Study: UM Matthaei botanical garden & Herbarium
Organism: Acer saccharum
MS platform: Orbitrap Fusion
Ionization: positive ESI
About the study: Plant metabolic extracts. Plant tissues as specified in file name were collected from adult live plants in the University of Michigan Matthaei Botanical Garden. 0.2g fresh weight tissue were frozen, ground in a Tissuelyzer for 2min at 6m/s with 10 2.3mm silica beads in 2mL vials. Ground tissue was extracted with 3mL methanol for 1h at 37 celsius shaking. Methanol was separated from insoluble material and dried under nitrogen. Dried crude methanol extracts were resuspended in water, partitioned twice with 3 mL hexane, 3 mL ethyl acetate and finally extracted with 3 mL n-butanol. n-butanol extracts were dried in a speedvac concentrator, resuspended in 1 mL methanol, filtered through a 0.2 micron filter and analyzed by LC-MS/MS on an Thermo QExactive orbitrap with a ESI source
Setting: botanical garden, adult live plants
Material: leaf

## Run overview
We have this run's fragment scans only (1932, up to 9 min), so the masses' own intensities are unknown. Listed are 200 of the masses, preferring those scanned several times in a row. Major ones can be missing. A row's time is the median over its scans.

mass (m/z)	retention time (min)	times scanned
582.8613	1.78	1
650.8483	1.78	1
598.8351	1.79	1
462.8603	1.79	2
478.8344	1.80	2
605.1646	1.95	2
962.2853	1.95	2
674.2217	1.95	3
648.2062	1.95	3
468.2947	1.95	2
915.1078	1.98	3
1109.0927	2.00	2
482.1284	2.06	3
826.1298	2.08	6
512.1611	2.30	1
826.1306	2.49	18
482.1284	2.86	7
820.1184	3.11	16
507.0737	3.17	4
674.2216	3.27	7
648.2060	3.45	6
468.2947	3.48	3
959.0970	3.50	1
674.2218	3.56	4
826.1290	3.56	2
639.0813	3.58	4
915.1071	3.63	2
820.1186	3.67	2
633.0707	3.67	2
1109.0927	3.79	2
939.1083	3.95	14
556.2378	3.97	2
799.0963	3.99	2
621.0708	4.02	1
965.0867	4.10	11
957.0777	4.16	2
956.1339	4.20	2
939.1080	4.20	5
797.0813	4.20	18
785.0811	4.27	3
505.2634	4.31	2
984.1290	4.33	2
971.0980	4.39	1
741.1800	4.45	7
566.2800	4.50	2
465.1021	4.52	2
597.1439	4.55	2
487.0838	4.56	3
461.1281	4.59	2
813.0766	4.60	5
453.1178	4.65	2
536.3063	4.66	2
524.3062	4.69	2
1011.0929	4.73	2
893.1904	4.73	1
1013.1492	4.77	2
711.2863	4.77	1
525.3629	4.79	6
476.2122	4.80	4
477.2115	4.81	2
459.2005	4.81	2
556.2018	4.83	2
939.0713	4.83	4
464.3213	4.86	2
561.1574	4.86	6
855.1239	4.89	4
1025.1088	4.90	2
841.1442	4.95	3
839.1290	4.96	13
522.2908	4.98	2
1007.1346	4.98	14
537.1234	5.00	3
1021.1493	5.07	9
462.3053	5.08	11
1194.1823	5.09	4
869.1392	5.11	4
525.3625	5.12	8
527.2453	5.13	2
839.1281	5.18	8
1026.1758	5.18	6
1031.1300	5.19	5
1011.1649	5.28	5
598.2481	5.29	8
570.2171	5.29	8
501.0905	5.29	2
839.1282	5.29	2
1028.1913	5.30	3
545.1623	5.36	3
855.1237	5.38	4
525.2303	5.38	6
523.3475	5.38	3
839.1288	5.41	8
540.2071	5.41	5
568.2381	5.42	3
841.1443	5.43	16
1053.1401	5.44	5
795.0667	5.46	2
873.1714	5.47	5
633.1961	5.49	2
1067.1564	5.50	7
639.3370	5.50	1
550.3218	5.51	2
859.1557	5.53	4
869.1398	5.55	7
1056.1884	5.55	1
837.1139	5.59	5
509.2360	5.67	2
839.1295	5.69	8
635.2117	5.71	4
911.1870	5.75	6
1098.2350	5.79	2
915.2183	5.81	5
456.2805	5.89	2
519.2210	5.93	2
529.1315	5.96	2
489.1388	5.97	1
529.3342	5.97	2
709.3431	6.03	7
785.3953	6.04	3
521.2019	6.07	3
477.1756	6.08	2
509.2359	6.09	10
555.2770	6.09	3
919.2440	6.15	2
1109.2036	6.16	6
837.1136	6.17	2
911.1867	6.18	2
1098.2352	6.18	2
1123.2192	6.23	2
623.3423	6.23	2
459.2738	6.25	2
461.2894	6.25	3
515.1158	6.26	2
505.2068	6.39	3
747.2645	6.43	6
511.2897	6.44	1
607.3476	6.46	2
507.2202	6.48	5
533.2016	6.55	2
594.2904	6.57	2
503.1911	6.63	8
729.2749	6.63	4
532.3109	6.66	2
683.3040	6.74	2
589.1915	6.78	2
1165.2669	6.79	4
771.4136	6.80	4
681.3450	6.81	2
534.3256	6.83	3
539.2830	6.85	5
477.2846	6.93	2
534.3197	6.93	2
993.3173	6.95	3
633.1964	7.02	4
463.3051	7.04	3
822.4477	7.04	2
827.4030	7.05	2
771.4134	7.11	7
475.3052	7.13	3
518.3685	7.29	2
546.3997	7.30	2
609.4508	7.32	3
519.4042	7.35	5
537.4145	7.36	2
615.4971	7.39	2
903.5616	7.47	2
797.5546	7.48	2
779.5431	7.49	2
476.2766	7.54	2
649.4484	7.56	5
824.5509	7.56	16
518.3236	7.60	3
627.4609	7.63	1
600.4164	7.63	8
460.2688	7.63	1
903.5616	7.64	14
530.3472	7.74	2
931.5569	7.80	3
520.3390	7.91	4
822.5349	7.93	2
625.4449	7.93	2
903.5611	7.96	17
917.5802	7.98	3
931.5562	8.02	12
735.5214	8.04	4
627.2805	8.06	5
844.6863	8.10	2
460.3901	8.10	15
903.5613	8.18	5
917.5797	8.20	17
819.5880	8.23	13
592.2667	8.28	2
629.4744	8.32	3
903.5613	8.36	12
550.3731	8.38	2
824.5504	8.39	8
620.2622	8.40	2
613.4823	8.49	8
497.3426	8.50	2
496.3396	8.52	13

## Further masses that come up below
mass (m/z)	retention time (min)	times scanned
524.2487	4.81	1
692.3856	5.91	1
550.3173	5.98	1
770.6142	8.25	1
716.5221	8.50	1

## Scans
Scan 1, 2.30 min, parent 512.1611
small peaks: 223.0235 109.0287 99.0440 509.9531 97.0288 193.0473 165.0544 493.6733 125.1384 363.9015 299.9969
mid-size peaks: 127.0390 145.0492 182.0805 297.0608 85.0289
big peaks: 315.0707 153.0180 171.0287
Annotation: [M+NH4]+ of C19H26O15; a weak lead is 6-O-Galloylsucrose, O=C(OCC1OC(OC2(CO)OC(CO)C(O)C2O)C(O)C(O)C1O)c1cc(O)c(O)c(O)c1 or something close to it.
Candidates for C19H26O15 [M+NH4]+, with the chance of each:
  6-O-Galloylsucrose, O=C(OCC1OC(OC2(CO)OC(CO)C(O)C2O)C(O)C(O)C1O)c1cc(O)c(O)c(O)c1 (16%)
  6a(2)-O-Galloylsucrose, O=C(OCC1OC(CO)(OC2OC(CO)C(O)C(O)C2O)C(O)C1O)c1cc(O)c(O)c(O)c1 (4%)
  something else (80%)
Peak assignments:
  m/z 85.0289 C4H5O2+
  m/z 99.0440 C5H7O2+
  m/z 109.0287 C6H5O2+
  m/z 145.0492 C6H9O4+
  m/z 153.0180 C7H5O4+
  m/z 171.0287 C7H7O5+
  m/z 182.0805 C9H12NO3+
  m/z 223.0235 C10H7O6+
  m/z 315.0707 C13H15O9+

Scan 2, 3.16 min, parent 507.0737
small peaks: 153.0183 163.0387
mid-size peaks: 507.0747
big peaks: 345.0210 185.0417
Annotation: [M+Na]+ of C20H20O14; a weak lead is O=C(Oc1cc(C(=O)OC2OC(CO)C(O)C(O)C2O)cc(O)c1O)c1cc(O)c(O)c(O)c1 or something close to it. Class: Tannins.
Candidates for C20H20O14 [M+Na]+, with the chance of each:
  O=C(Oc1cc(C(=O)OC2OC(CO)C(O)C(O)C2O)cc(O)c1O)c1cc(O)c(O)c(O)c1 (10%)
  something else (90%)
Peak assignments:
  m/z 153.0183 C7H5O4+
  m/z 163.0387 C9H7O3+
  m/z 185.0417 C6H10NaO5+
  m/z 345.0210 C14H10NaO9+
  m/z 507.0747 C20H20NaO14+ (precursor)

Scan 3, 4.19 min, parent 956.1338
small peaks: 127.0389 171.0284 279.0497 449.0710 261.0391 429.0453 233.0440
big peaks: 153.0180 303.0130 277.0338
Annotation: [M+NH4]+ of C41H30O26; a weak lead is Tellimagrandin II, O=C(OC1OC2COC(=O)c3cc(O)c(O)c(O)c3-c3c(cc(O)c(O)c3O)C(=O)OC2C(OC(=O)c2cc(O)c(O)c(O)c2)C1OC(=O)c1cc(O)c(O)c(O)c1)c1cc(O)c(O)c(O)c1 or something close to it. Class: Tannins.
Candidates for C41H30O26 [M+NH4]+, with the chance of each:
  Tellimagrandin II, O=C(OC1OC2COC(=O)c3cc(O)c(O)c(O)c3-c3c(cc(O)c(O)c3O)C(=O)OC2C(OC(=O)c2cc(O)c(O)c(O)c2)C1OC(=O)c1cc(O)c(O)c(O)c1)c1cc(O)c(O)c(O)c1 (33%)
  Nupharin A, O=C(OCC1OC(OC(=O)c2cc(O)c(O)c(O)c2)C(OC(=O)c2cc(O)c(O)c(O)c2)C2OC(=O)c3cc(O)c(O)c(O)c3-c3c(cc(O)c(O)c3O)C(=O)OC12)c1cc(O)c(O)c(O)c1 (17%)
  Punicafolin, O=C(OC1OC2COC(=O)c3cc(O)c(O)c(O)c3-c3c(cc(O)c(O)c3O)C(=O)OC(C2OC(=O)c2cc(O)c(O)c(O)c2)C1OC(=O)c1cc(O)c(O)c(O)c1)c1cc(O)c(O)c(O)c1 (5%)
  O=C1C(O)=CC2C(=O)OC3C(OC(=O)c4cc(O)c(O)c(O)c4)OC(COC(=O)c4cc(O)c(O)c(O)c4)C(OC(=O)c4cc(O)c(O)c(O)c4C2=C1O)C3OC(=O)c1cc(O)c(O)c(O)c1 (4%)
  something else (41%)
Peak assignments:
  m/z 153.0180 C7H5O4+
  m/z 171.0284 C7H7O5+
  m/z 261.0391 C13H9O6+
  m/z 277.0338 C13H9O7+
  m/z 279.0497 C13H11O7+
  m/z 449.0710 C20H17O12+

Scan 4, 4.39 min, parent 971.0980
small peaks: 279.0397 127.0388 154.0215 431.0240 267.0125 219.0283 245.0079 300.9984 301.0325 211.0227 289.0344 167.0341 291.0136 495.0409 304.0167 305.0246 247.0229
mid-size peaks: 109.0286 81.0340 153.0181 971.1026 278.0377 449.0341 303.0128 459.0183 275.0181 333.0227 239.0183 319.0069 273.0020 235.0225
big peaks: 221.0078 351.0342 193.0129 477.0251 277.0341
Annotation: [M+H]+ of C41H30O28; a weak lead is O=C(O)CC1(O)C(=O)OC2C3COC(=O)c4cc(O)c(O)c(O)c4-c4c(cc(O)c(O)c4O)C(=O)OC2C(OC(=O)c2cc(O)c(O)c4c2C1C(O)C(=O)O4)C(OC(=O)c1cc(O)c(O)c(O)c1)O3 or something close to it. Class: Tannins.
Peak assignments:
  m/z 81.0340 C5H5O+
  m/z 109.0286 C6H5O2+
  m/z 153.0181 C7H5O4+
  m/z 167.0341 C8H7O4+
  m/z 193.0129 C9H5O5+
  m/z 211.0227 C9H7O6+
  m/z 219.0283 C11H7O5+
  m/z 235.0225 C11H7O6+
  m/z 239.0183 C10H7O7+
  m/z 267.0125 C11H7O8+
  m/z 275.0181 C13H7O7+
  m/z 277.0341 C13H9O7+
  m/z 289.0344 C14H9O7+
  m/z 291.0136 C13H7O8+
  m/z 333.0227 C15H9O9+
  m/z 351.0342 C15H11O10+
  m/z 431.0240 C19H11O12+
  m/z 449.0341 C19H13O13+
  m/z 459.0183 C20H11O13+
  m/z 971.1026 C41H31O28+ (precursor)

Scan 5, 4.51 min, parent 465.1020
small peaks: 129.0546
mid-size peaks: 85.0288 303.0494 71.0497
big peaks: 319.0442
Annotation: Neutral formula C21H20O12 ([M+H]+); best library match Myricitrin, SMILES o1c(-c2cc(O)c(O)c(O)c2)c(OC2OC(C)C(O)C(O)C2O)c(=O)c2c(O)cc(O)cc12. Stereochemistry is not determined.
Peak assignments:
  m/z 71.0497 C4H7O+
  m/z 85.0288 C4H5O2+
  m/z 129.0546 C6H9O3+
  m/z 303.0494 C15H11O7+
  m/z 319.0442 C15H11O8+

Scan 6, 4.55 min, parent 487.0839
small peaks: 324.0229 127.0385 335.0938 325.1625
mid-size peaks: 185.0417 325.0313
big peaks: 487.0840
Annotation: Appears at about the same time as scan 5, and the two masses fit one molecule, C21H20O12, as [M+H]+ there and [M+Na]+ here. Going by this scan only: [M+Na]+ of C21H20O12; a weak lead is Hyperoside, O=c1c(OC2OC(CO)C(O)C(O)C2O)c(-c2ccc(O)c(O)c2)oc2cc(O)cc(O)c12 or something close to it. Class: Flavonoids.
Peak assignments:
  m/z 185.0417 C6H10NaO5+
  m/z 324.0229 C15H9NaO7+•
  m/z 325.0313 C15H10NaO7+
  m/z 487.0840 C21H20NaO12+ (precursor)

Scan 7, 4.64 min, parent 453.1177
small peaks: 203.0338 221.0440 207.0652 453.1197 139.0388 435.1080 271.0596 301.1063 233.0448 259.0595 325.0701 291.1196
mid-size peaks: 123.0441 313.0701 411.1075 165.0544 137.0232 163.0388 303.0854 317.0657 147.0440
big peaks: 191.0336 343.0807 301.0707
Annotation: [M+H]+ of C24H20O9; a weak lead is Cinchonain-Ib, O=C1CC(c2ccc(O)c(O)c2)c2c(cc(O)c3c2OC(c2ccc(O)c(O)c2)C(O)C3)O1 or something close to it. Class: Flavonoids.
Candidates for C24H20O9 [M+H]+, with the chance of each:
  Cinchonain-Ib, O=C1CC(c2ccc(O)c(O)c2)c2c(cc(O)c3c2OC(c2ccc(O)c(O)c2)C(O)C3)O1 (44%)
  cinchonain Id, O=C1CC(c2ccc(O)c(O)c2)c2c(O)cc3c(c2O1)CC(O)C(c1ccc(O)c(O)c1)O3 (5%)
  O=C1CC(c2ccc(O)c(O)c2)c2c(cc3c(c2O)CC(O)C(c2ccc(O)c(O)c2)O3)O1 (4%)
  something else (47%)
Peak assignments:
  m/z 123.0441 C7H7O2+
  m/z 137.0232 C7H5O3+
  m/z 139.0388 C7H7O3+
  m/z 147.0440 C9H7O2+
  m/z 163.0388 C9H7O3+
  m/z 165.0544 C9H9O3+
  m/z 191.0336 C10H7O4+
  m/z 203.0338 C11H7O4+
  m/z 207.0652 C11H11O4+
  m/z 221.0440 C11H9O5+
  m/z 233.0448 C12H9O5+
  m/z 259.0595 C14H11O5+
  m/z 271.0596 C15H11O5+
  m/z 301.0707 C16H13O6+
  m/z 301.1063 C17H17O5+
  m/z 303.0854 C16H15O6+
  m/z 313.0701 C17H13O6+
  m/z 317.0657 C16H13O7+
  m/z 343.0807 C18H15O7+
  m/z 411.1075 C22H19O8+ (loss of C2H2O)
  m/z 435.1080 C24H19O8+ (loss of H2O)
  m/z 453.1197 C24H21O9+ (precursor)

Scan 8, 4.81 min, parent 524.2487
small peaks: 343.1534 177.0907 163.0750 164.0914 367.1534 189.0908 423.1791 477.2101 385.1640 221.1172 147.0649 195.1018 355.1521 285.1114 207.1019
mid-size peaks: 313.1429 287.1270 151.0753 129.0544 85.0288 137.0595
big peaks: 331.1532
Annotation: C26H34O10, seen as [M+NH4]+. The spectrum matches Icariside E4, COc1cc(C2Oc3c(OC)cc(CCCO)cc3C2CO)ccc1OC1OC(C)C(O)C(O)C1O (MSI level 2). Isomers are not excluded.
Peak assignments:
  m/z 85.0288 C4H5O2+
  m/z 129.0544 C6H9O3+
  m/z 137.0595 C8H9O2+
  m/z 147.0649 C6H11O4+
  m/z 151.0753 C9H11O2+
  m/z 163.0750 C10H11O2+
  m/z 164.0914 C6H14NO4+
  m/z 177.0907 C11H13O2+
  m/z 195.1018 C11H15O3+
  m/z 207.1019 C12H15O3+
  m/z 221.1172 C13H17O3+
  m/z 287.1270 C17H19O4+
  m/z 313.1429 C19H21O4+
  m/z 331.1532 C19H23O5+
  m/z 343.1534 C20H23O5+
  m/z 423.1791 C25H27O6+
  m/z 477.2101 C25H33O9+ (loss of CH5NO)

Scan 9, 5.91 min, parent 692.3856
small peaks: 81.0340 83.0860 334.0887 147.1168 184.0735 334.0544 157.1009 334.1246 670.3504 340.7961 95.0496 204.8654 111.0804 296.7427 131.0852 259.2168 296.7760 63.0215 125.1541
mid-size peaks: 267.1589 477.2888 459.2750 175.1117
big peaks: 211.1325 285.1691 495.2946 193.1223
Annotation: Probably MGDG 24:4;O4, C33H54O14, as [M+NH4]+.
Peak assignments:
  m/z 81.0340 C5H5O+
  m/z 83.0860 C6H11+
  m/z 95.0496 C6H7O+
  m/z 147.1168 C11H15+
  m/z 157.1009 C12H13+
  m/z 175.1117 C12H15O+
  m/z 193.1223 C12H17O2+
  m/z 211.1325 C12H19O3+
  m/z 267.1589 C15H23O4+
  m/z 285.1691 C15H25O5+
  m/z 334.0544 C15H12NO8+
  m/z 495.2946 C27H43O8+

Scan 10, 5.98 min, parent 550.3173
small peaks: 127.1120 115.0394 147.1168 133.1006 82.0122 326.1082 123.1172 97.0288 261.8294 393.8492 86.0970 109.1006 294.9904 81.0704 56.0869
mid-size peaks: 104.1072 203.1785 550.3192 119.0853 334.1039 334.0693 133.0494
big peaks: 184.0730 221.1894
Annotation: A weak lead: LPC 18:3;O2, C26H48NO9P, [M+H]+. A better scan would help confirm this.
Peak assignments:
  m/z 81.0704 C6H9+
  m/z 86.0970 C5H12N+
  m/z 97.0288 C5H5O2+
  m/z 104.1072 C5H14NO+
  m/z 109.1006 C8H13+
  m/z 115.0394 C5H7O3+
  m/z 119.0853 C9H11+
  m/z 123.1172 C9H15+
  m/z 127.1120 C8H15O+
  m/z 133.0494 C5H9O4+
  m/z 133.1006 C10H13+
  m/z 147.1168 C11H15+
  m/z 184.0730 C5H15NO4P+
  m/z 203.1785 C15H23+
  m/z 221.1894 C15H25O+
  m/z 334.1039 C13H21NO7P+
  m/z 550.3192 C26H49NO9P+ (precursor)

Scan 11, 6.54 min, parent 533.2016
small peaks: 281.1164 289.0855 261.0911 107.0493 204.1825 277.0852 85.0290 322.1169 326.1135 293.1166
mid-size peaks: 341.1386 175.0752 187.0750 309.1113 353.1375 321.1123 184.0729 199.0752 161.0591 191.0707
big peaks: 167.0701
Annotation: [M+H-H2O]+ of C27H34O12; a weak lead is COc1cc(C2Oc3c(OC)cc(C=CCO)cc3C2COC2OC(CO)C(O)C(O)C2O)cc(OC)c1O or something close to it. Class: 2-arylbenzofuran flavonoids.
Peak assignments:
  m/z 107.0493 C7H7O+
  m/z 161.0591 C10H9O2+
  m/z 167.0701 C9H11O3+
  m/z 175.0752 C11H11O2+
  m/z 187.0750 C12H11O2+
  m/z 191.0707 C11H11O3+
  m/z 199.0752 C13H11O2+
  m/z 261.0911 C18H13O2+
  m/z 281.1164 C18H17O3+
  m/z 289.0855 C19H13O3+
  m/z 309.1113 C19H17O4+
  m/z 321.1123 C20H17O4+
  m/z 341.1386 C20H21O5+
  m/z 353.1375 C21H21O5+

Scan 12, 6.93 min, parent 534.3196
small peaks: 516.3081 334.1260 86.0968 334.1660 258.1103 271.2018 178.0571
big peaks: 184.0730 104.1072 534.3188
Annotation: Probably PC 18:2, C26H48NO8P, as [M+H]+.
Peak assignments:
  m/z 86.0968 C5H12N+
  m/z 104.1072 C5H14NO+
  m/z 184.0730 C5H15NO4P+
  m/z 258.1103 C8H21NO6P+
  m/z 516.3081 C26H47NO7P+ (loss of H2O)
  m/z 534.3188 C26H49NO8P+ (precursor)

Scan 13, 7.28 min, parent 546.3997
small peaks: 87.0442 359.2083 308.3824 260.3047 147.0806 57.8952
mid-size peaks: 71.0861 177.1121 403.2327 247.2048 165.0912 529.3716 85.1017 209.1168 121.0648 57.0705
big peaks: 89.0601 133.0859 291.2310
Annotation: [M+NH4]+ of C29H52O8; a weak lead is CCCCCCCCCc1ccc(OCCOCCOCCOCCOCCOCCOCCO)cc1 or something close to it. Class: Benzene and substituted derivatives.
Candidates for C29H52O8 [M+NH4]+, with the chance of each:
  CCCCCCCCCc1ccc(OCCOCCOCCOCCOCCOCCOCCO)cc1 (22%)
  CCCCCCC(C)(C)c1ccc(OCCOCCOCCOCCOCCOCCOCCO)cc1 (18%)
  something else (60%)
Peak assignments:
  m/z 57.0705 C4H9+
  m/z 71.0861 C5H11+
  m/z 85.1017 C6H13+
  m/z 87.0442 C4H7O2+
  m/z 121.0648 C8H9O+
  m/z 147.0806 C10H11O+
  m/z 165.0912 C10H13O2+
  m/z 209.1168 C12H17O3+
  m/z 247.2048 C17H27O+
  m/z 291.2310 C19H31O2+
  m/z 359.2083 C18H31O7+
  m/z 403.2327 C20H35O8+
  m/z 529.3716 C29H53O8+ (loss of NH3)

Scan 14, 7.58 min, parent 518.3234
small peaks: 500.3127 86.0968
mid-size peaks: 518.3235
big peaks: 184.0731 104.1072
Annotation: Lipid: LPC 18:3 (C26H48NO7P, [M+H]+).
Peak assignments:
  m/z 86.0968 C5H12N+
  m/z 104.1072 C5H14NO+
  m/z 184.0731 C5H15NO4P+
  m/z 500.3127 C26H47NO6P+ (loss of H2O)
  m/z 518.3235 C26H49NO7P+ (precursor)

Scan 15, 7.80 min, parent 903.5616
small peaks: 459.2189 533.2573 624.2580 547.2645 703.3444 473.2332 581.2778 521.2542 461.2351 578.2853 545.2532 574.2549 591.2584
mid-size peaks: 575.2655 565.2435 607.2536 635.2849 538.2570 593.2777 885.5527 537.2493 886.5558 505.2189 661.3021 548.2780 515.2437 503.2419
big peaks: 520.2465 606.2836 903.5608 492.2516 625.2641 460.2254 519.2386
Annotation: [M+H]+ of C55H74N4O7; a weak lead is C=Cc1c(C)c2cc3nc(c4c5nc(cc6[nH]c(cc1[nH]2)c(C)c6CC)C(C)=C5C(=O)OC4(O)C(=O)OC)C(CCC(=O)OCC=C(C)CCCC(C)CCCC(C)CCCC(C)C)C3C or something close to it. A better scan would help confirm this.
Peak assignments:
  m/z 505.2189 C28H31N3O6+•
  m/z 533.2573 C33H33N4O3+
  m/z 537.2493 C32H33N4O4+
  m/z 565.2435 C33H33N4O5+
  m/z 575.2655 C35H35N4O4+
  m/z 581.2778 C34H37N4O5+
  m/z 593.2777 C35H37N4O5+
  m/z 606.2836 C38H40NO6+
  m/z 607.2536 C35H35N4O6+
  m/z 625.2641 C35H37N4O7+
  m/z 635.2849 C37H39N4O6+
  m/z 661.3021 C39H41N4O6+
  m/z 885.5527 C55H73N4O6+ (loss of H2O)
  m/z 886.5558 C55H74N4O6+•
  m/z 903.5608 C55H75N4O7+ (precursor)

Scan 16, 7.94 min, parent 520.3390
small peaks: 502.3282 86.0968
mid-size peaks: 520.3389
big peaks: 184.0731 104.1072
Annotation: LPC 18:2, C26H50NO7P, [M+H]+; lysophosphatidylcholine by its class-specific fragments. Double-bond position and branching are not determined.
Peak assignments:
  m/z 86.0968 C5H12N+
  m/z 104.1072 C5H14NO+
  m/z 184.0731 C5H15NO4P+
  m/z 502.3282 C26H49NO6P+ (loss of H2O)
  m/z 520.3389 C26H51NO7P+ (precursor)

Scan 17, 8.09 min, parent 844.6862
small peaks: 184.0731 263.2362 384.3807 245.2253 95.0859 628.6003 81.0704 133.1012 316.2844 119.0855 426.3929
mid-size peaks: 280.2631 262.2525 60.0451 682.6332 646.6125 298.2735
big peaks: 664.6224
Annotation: A weak lead: HexCer 42:1;O4, C48H93NO10, [M+H]+.
Peak assignments:
  m/z 60.0451 C2H6NO+
  m/z 81.0704 C6H9+
  m/z 95.0859 C7H11+
  m/z 245.2253 C18H29+
  m/z 262.2525 C18H32N+
  m/z 263.2362 C18H31O+
  m/z 280.2631 C18H34NO+
  m/z 298.2735 C18H36NO2+
  m/z 646.6125 C42H80NO3+
  m/z 664.6224 C42H82NO4+
  m/z 682.6332 C42H84NO5+

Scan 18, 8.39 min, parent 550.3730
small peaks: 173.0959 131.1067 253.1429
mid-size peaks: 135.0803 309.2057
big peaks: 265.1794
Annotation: [M+NH4]+ of C31H48O7; best candidate, uncertain: CCCCOCCOCC(O)COc1ccc(C(C)(C)c2ccc(OCC(O)COCCCC)cc2)cc1. Class: Benzene and substituted derivatives.
Candidates for C31H48O7 [M+NH4]+, with the chance of each:
  CCCCOCCOCC(O)COc1ccc(C(C)(C)c2ccc(OCC(O)COCCCC)cc2)cc1 (65%)
  CC(C)COCCOCC(O)COc1ccc(C(C)(C)c2ccc(OCC(O)COCC(C)C)cc2)cc1 (in silico) (3%)
  something else (32%)
Peak assignments:
  m/z 131.1067 C7H15O2+
  m/z 135.0803 C9H11O+
  m/z 173.0959 C12H13O+
  m/z 253.1429 C14H21O4+
  m/z 265.1794 C16H25O3+
  m/z 309.2057 C18H29O4+

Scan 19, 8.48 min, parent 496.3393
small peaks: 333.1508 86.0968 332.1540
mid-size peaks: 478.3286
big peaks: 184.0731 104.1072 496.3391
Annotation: LPC 16:0, C24H50NO7P, [M+H]+; lysophosphatidylcholine by its class-specific fragments.
Peak assignments:
  m/z 86.0968 C5H12N+
  m/z 104.1072 C5H14NO+
  m/z 184.0731 C5H15NO4P+
  m/z 478.3286 C24H49NO6P+ (loss of H2O)
  m/z 496.3391 C24H51NO7P+ (precursor)

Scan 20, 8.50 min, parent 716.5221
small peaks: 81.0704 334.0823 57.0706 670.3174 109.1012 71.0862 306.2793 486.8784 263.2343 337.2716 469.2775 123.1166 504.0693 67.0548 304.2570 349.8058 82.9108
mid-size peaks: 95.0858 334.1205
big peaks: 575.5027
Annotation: phosphatidylethanolamine; PE 34:2; C39H74NO8P; [M+H]+.
Peak assignments:
  m/z 57.0706 C4H9+
  m/z 71.0862 C5H11+
  m/z 81.0704 C6H9+
  m/z 95.0858 C7H11+
  m/z 109.1012 C8H13+
  m/z 123.1166 C9H15+
  m/z 306.2793 C20H36NO+
  m/z 334.1205 C17H21NO4P+
  m/z 575.5027 C37H67O4+

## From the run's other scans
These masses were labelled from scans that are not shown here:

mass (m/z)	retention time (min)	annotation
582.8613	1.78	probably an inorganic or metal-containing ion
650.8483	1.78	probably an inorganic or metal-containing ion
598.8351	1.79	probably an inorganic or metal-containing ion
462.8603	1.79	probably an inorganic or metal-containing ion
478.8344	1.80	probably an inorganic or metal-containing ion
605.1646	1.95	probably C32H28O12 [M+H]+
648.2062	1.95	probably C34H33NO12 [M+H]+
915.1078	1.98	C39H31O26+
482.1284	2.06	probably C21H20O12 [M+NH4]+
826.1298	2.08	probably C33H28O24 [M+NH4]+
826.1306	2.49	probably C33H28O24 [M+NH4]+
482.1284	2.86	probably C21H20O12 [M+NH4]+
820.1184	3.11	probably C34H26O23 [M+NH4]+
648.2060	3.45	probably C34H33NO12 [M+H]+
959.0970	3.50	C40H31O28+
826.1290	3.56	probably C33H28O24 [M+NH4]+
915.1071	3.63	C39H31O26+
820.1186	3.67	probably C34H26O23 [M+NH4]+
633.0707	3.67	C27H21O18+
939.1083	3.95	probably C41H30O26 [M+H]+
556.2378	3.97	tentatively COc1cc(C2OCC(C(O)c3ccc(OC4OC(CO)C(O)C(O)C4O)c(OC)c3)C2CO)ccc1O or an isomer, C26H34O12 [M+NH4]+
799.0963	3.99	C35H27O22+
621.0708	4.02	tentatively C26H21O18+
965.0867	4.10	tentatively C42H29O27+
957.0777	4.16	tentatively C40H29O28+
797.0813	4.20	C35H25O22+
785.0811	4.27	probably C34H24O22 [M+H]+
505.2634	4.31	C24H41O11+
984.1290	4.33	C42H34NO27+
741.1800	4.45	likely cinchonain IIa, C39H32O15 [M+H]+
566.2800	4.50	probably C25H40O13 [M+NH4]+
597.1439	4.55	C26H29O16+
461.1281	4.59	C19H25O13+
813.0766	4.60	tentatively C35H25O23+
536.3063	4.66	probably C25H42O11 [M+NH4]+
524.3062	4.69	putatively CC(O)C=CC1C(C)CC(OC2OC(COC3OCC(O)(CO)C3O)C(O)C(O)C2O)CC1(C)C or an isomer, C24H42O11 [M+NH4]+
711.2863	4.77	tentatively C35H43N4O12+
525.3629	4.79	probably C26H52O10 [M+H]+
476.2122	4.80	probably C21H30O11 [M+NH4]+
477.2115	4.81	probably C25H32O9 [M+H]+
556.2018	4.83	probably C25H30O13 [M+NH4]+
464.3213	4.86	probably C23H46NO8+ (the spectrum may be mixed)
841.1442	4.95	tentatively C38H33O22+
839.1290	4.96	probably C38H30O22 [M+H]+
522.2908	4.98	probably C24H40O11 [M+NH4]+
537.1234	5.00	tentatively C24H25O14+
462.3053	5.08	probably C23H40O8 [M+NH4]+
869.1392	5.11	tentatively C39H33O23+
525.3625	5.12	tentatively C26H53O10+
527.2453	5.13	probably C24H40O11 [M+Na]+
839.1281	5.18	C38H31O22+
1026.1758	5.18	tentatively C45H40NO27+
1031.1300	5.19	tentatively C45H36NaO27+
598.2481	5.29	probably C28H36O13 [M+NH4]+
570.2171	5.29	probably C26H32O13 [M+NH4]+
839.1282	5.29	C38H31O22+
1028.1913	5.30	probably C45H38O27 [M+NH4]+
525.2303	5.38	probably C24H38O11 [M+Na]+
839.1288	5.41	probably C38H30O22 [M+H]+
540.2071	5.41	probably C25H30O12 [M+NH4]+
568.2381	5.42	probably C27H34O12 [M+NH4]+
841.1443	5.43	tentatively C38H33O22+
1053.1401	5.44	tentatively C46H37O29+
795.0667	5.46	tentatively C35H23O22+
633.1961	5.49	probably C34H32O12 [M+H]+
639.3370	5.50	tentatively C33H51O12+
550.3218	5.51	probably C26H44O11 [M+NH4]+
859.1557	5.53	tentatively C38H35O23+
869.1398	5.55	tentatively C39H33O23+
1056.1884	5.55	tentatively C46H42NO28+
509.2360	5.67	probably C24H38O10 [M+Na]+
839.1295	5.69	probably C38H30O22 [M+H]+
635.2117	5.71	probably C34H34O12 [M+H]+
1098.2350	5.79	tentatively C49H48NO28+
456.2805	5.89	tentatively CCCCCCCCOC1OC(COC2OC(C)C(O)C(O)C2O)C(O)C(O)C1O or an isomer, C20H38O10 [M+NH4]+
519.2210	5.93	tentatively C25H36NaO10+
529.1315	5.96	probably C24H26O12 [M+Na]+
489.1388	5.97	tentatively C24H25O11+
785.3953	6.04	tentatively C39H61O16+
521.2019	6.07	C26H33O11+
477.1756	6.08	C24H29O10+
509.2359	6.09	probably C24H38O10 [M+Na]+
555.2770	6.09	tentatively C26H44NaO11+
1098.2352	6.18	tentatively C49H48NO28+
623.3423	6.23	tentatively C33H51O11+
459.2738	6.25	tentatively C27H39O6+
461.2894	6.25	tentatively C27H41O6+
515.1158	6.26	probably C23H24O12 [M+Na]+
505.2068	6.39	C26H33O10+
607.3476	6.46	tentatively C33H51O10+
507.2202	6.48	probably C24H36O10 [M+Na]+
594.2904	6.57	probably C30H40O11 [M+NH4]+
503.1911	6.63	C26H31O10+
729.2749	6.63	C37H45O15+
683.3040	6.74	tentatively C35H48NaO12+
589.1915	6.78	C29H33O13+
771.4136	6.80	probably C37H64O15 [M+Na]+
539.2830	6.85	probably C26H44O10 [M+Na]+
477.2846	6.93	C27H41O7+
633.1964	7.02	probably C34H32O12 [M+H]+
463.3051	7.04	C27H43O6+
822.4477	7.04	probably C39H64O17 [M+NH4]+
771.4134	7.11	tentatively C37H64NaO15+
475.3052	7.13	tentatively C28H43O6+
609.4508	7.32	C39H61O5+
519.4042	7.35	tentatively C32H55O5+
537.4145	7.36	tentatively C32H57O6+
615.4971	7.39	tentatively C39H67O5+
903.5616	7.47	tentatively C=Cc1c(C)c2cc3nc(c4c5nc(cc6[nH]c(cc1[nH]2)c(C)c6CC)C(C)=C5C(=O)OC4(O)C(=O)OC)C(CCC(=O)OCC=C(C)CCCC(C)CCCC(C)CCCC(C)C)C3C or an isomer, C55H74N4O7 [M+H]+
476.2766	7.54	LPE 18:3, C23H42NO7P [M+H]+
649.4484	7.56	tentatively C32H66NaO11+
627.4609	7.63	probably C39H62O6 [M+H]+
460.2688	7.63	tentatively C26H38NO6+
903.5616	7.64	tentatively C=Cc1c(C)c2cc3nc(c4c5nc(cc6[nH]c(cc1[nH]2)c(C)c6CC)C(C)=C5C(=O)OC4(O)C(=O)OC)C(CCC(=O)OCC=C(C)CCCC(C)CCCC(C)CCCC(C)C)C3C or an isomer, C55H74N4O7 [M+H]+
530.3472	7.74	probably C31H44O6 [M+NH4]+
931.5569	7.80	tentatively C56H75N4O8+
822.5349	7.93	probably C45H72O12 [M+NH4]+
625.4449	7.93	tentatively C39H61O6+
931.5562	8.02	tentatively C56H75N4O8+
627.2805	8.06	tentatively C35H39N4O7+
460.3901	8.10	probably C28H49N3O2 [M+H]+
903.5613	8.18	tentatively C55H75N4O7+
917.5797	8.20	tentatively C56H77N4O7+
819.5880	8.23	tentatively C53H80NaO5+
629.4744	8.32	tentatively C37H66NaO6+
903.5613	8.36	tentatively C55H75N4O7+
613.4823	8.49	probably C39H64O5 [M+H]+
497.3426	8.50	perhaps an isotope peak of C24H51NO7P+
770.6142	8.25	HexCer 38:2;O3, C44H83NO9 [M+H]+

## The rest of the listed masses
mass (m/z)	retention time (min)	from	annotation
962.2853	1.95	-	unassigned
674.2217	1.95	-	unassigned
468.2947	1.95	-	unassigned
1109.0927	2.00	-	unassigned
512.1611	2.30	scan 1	tentatively 6-O-Galloylsucrose or an isomer, C19H26O15 [M+NH4]+
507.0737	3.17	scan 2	tentatively O=C(Oc1cc(C(=O)OC2OC(CO)C(O)C(O)C2O)cc(O)c1O)c1cc(O)c(O)c(O)c1 or an isomer, C20H20O14 [M+Na]+
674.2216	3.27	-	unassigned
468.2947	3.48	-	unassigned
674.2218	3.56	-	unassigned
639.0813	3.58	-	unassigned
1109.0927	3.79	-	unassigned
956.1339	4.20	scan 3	tentatively Tellimagrandin II or an isomer, C41H30O26 [M+NH4]+
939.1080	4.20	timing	probably [M+H]+ of the molecule that gives 956.1339 (tentatively Tellimagrandin II or an isomer)
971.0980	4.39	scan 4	tentatively O=C(O)CC1(O)C(=O)OC2C3COC(=O)c4cc(O)c(O)c(O)c4-c4c(cc(O)c(O)c4O)C(=O)OC2C(OC(=O)c2cc(O)c(O)c4c2C1C(O)C(=O)O4)C(OC(=O)c1cc(O)c(O)c(O)c1)O3 or an isomer, C41H30O28 [M+H]+
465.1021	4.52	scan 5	putatively Myricitrin or an isomer, C21H20O12 [M+H]+
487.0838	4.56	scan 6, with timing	tentatively Hyperoside or an isomer, C21H20O12 [M+Na]+, though it may just be [M+Na]+ of the molecule that gives 465.1021 (putatively Myricitrin or an isomer)
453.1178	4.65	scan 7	tentatively Cinchonain-Ib or an isomer, C24H20O9 [M+H]+
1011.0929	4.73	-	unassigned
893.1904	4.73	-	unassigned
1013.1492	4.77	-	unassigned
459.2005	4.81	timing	probably [M+H-H2O]+ of the molecule that gives 477.2115 (C25H32O9)
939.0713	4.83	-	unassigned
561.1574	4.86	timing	probably [M+Na]+ of the molecule that gives 556.2018 (C25H30O13)
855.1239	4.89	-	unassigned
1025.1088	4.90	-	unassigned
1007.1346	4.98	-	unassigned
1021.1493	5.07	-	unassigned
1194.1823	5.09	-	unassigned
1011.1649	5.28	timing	probably [M+H]+ of the molecule that gives 1028.1913 (C45H38O27)
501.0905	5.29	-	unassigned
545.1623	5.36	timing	probably [M+Na]+ of the molecule that gives 540.2071 (C25H30O12)
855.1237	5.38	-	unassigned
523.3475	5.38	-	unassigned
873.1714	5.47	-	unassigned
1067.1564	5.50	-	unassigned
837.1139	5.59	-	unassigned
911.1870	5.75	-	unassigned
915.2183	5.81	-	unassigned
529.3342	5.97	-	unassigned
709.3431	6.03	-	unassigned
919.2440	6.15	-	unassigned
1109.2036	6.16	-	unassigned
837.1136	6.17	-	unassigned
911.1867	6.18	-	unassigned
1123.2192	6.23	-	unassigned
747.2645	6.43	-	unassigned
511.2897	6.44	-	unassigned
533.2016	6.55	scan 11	tentatively COc1cc(C2Oc3c(OC)cc(C=CCO)cc3C2COC2OC(CO)C(O)C(O)C2O)cc(OC)c1O or an isomer, C27H34O12 [M+H-H2O]+
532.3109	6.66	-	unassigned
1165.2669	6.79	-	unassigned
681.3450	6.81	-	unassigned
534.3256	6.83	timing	probably [M+NH4]+ of the molecule that gives 539.2830 (C26H44O10)
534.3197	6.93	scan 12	likely PC 18:2, C26H48NO8P [M+H]+
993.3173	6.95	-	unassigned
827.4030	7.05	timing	probably [M+Na]+ of the molecule that gives 822.4477 (C39H64O17)
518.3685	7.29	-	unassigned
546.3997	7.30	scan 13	tentatively CCCCCCCCCc1ccc(OCCOCCOCCOCCOCCOCCOCCO)cc1 or an isomer, C29H52O8 [M+NH4]+, usually a lab contaminant
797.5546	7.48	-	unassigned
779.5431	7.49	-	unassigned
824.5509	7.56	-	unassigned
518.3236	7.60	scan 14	LPC 18:3, C26H48NO7P [M+H]+
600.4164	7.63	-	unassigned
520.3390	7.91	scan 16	LPC 18:2, C26H50NO7P [M+H]+
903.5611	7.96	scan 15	tentatively C=Cc1c(C)c2cc3nc(c4c5nc(cc6[nH]c(cc1[nH]2)c(C)c6CC)C(C)=C5C(=O)OC4(O)C(=O)OC)C(CCC(=O)OCC=C(C)CCCC(C)CCCC(C)CCCC(C)C)C3C or an isomer, C55H74N4O7 [M+H]+
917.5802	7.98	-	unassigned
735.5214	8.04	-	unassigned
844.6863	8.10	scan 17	tentatively HexCer 42:1;O4, C48H93NO10 [M+H]+
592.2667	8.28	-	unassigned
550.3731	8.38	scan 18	tentatively CCCCOCCOCC(O)COc1ccc(C(C)(C)c2ccc(OCC(O)COCCCC)cc2)cc1, C31H48O7 [M+NH4]+, usually a lab contaminant
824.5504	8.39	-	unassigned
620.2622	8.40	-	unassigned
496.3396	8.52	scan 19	LPC 16:0, C24H50NO7P [M+H]+
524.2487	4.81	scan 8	putatively Icariside E4 or an isomer, C26H34O10 [M+NH4]+
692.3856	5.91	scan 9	likely MGDG 24:4;O4, C33H54O14 [M+NH4]+
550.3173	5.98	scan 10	tentatively LPC 18:3;O2, C26H48NO9P [M+H]+
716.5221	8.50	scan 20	PE 34:2, C39H74NO8P [M+H]+

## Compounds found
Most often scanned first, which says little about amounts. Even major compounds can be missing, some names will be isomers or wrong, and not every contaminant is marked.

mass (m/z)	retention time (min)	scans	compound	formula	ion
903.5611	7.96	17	tentatively C=Cc1c(C)c2cc3nc(c4c5nc(cc6[nH]c(cc1[nH]2)c(C)c6CC)C(C)=C5C(=O)OC4(O)C(=O)OC)C(CCC(=O)OCC=C(C)CCCC(C)CCCC(C)CCCC(C)C)C3C or an isomer	C55H74N4O7	[M+H]+
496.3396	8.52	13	LPC 16:0	C24H50NO7P	[M+H]+
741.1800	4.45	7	likely cinchonain IIa	C39H32O15	[M+H]+
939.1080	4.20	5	tentatively Tellimagrandin II or an isomer	C41H30O26	probably [M+H]+
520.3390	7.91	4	LPC 18:2	C26H50NO7P	[M+H]+
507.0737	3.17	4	tentatively O=C(Oc1cc(C(=O)OC2OC(CO)C(O)C(O)C2O)cc(O)c1O)c1cc(O)c(O)c(O)c1 or an isomer	C20H20O14	[M+Na]+
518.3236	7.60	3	LPC 18:3	C26H48NO7P	[M+H]+
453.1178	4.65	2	tentatively Cinchonain-Ib or an isomer	C24H20O9	[M+H]+
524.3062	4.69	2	putatively CC(O)C=CC1C(C)CC(OC2OC(COC3OCC(O)(CO)C3O)C(O)C(O)C2O)CC1(C)C or an isomer	C24H42O11	[M+NH4]+
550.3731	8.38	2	tentatively CCCCOCCOCC(O)COc1ccc(C(C)(C)c2ccc(OCC(O)COCCCC)cc2)cc1, usually a lab contaminant	C31H48O7	[M+NH4]+
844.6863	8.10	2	tentatively HexCer 42:1;O4	C48H93NO10	[M+H]+
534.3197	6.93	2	likely PC 18:2	C26H48NO8P	[M+H]+
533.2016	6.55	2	tentatively COc1cc(C2Oc3c(OC)cc(C=CCO)cc3C2COC2OC(CO)C(O)C(O)C2O)cc(OC)c1O or an isomer	C27H34O12	[M+H-H2O]+
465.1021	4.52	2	putatively Myricitrin or an isomer	C21H20O12	[M+H]+
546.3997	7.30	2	tentatively CCCCCCCCCc1ccc(OCCOCCOCCOCCOCCOCCOCCO)cc1 or an isomer, usually a lab contaminant	C29H52O8	[M+NH4]+
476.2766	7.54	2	LPE 18:3	C23H42NO7P	[M+H]+
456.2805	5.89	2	tentatively CCCCCCCCOC1OC(COC2OC(C)C(O)C(O)C2O)C(O)C(O)C1O or an isomer	C20H38O10	[M+NH4]+
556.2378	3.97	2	tentatively COc1cc(C2OCC(C(O)c3ccc(OC4OC(CO)C(O)C(O)C4O)c(OC)c3)C2CO)ccc1O or an isomer	C26H34O12	[M+NH4]+
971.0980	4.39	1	tentatively O=C(O)CC1(O)C(=O)OC2C3COC(=O)c4cc(O)c(O)c(O)c4-c4c(cc(O)c(O)c4O)C(=O)OC2C(OC(=O)c2cc(O)c(O)c4c2C1C(O)C(=O)O4)C(OC(=O)c1cc(O)c(O)c(O)c1)O3 or an isomer	C41H30O28	[M+H]+
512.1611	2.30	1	tentatively 6-O-Galloylsucrose or an isomer	C19H26O15	[M+NH4]+
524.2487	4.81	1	putatively Icariside E4 or an isomer	C26H34O10	[M+NH4]+
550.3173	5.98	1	tentatively LPC 18:3;O2	C26H48NO9P	[M+H]+
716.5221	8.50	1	PE 34:2	C39H74NO8P	[M+H]+
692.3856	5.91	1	likely MGDG 24:4;O4	C33H54O14	[M+NH4]+
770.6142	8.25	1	HexCer 38:2;O3	C44H83NO9	[M+H]+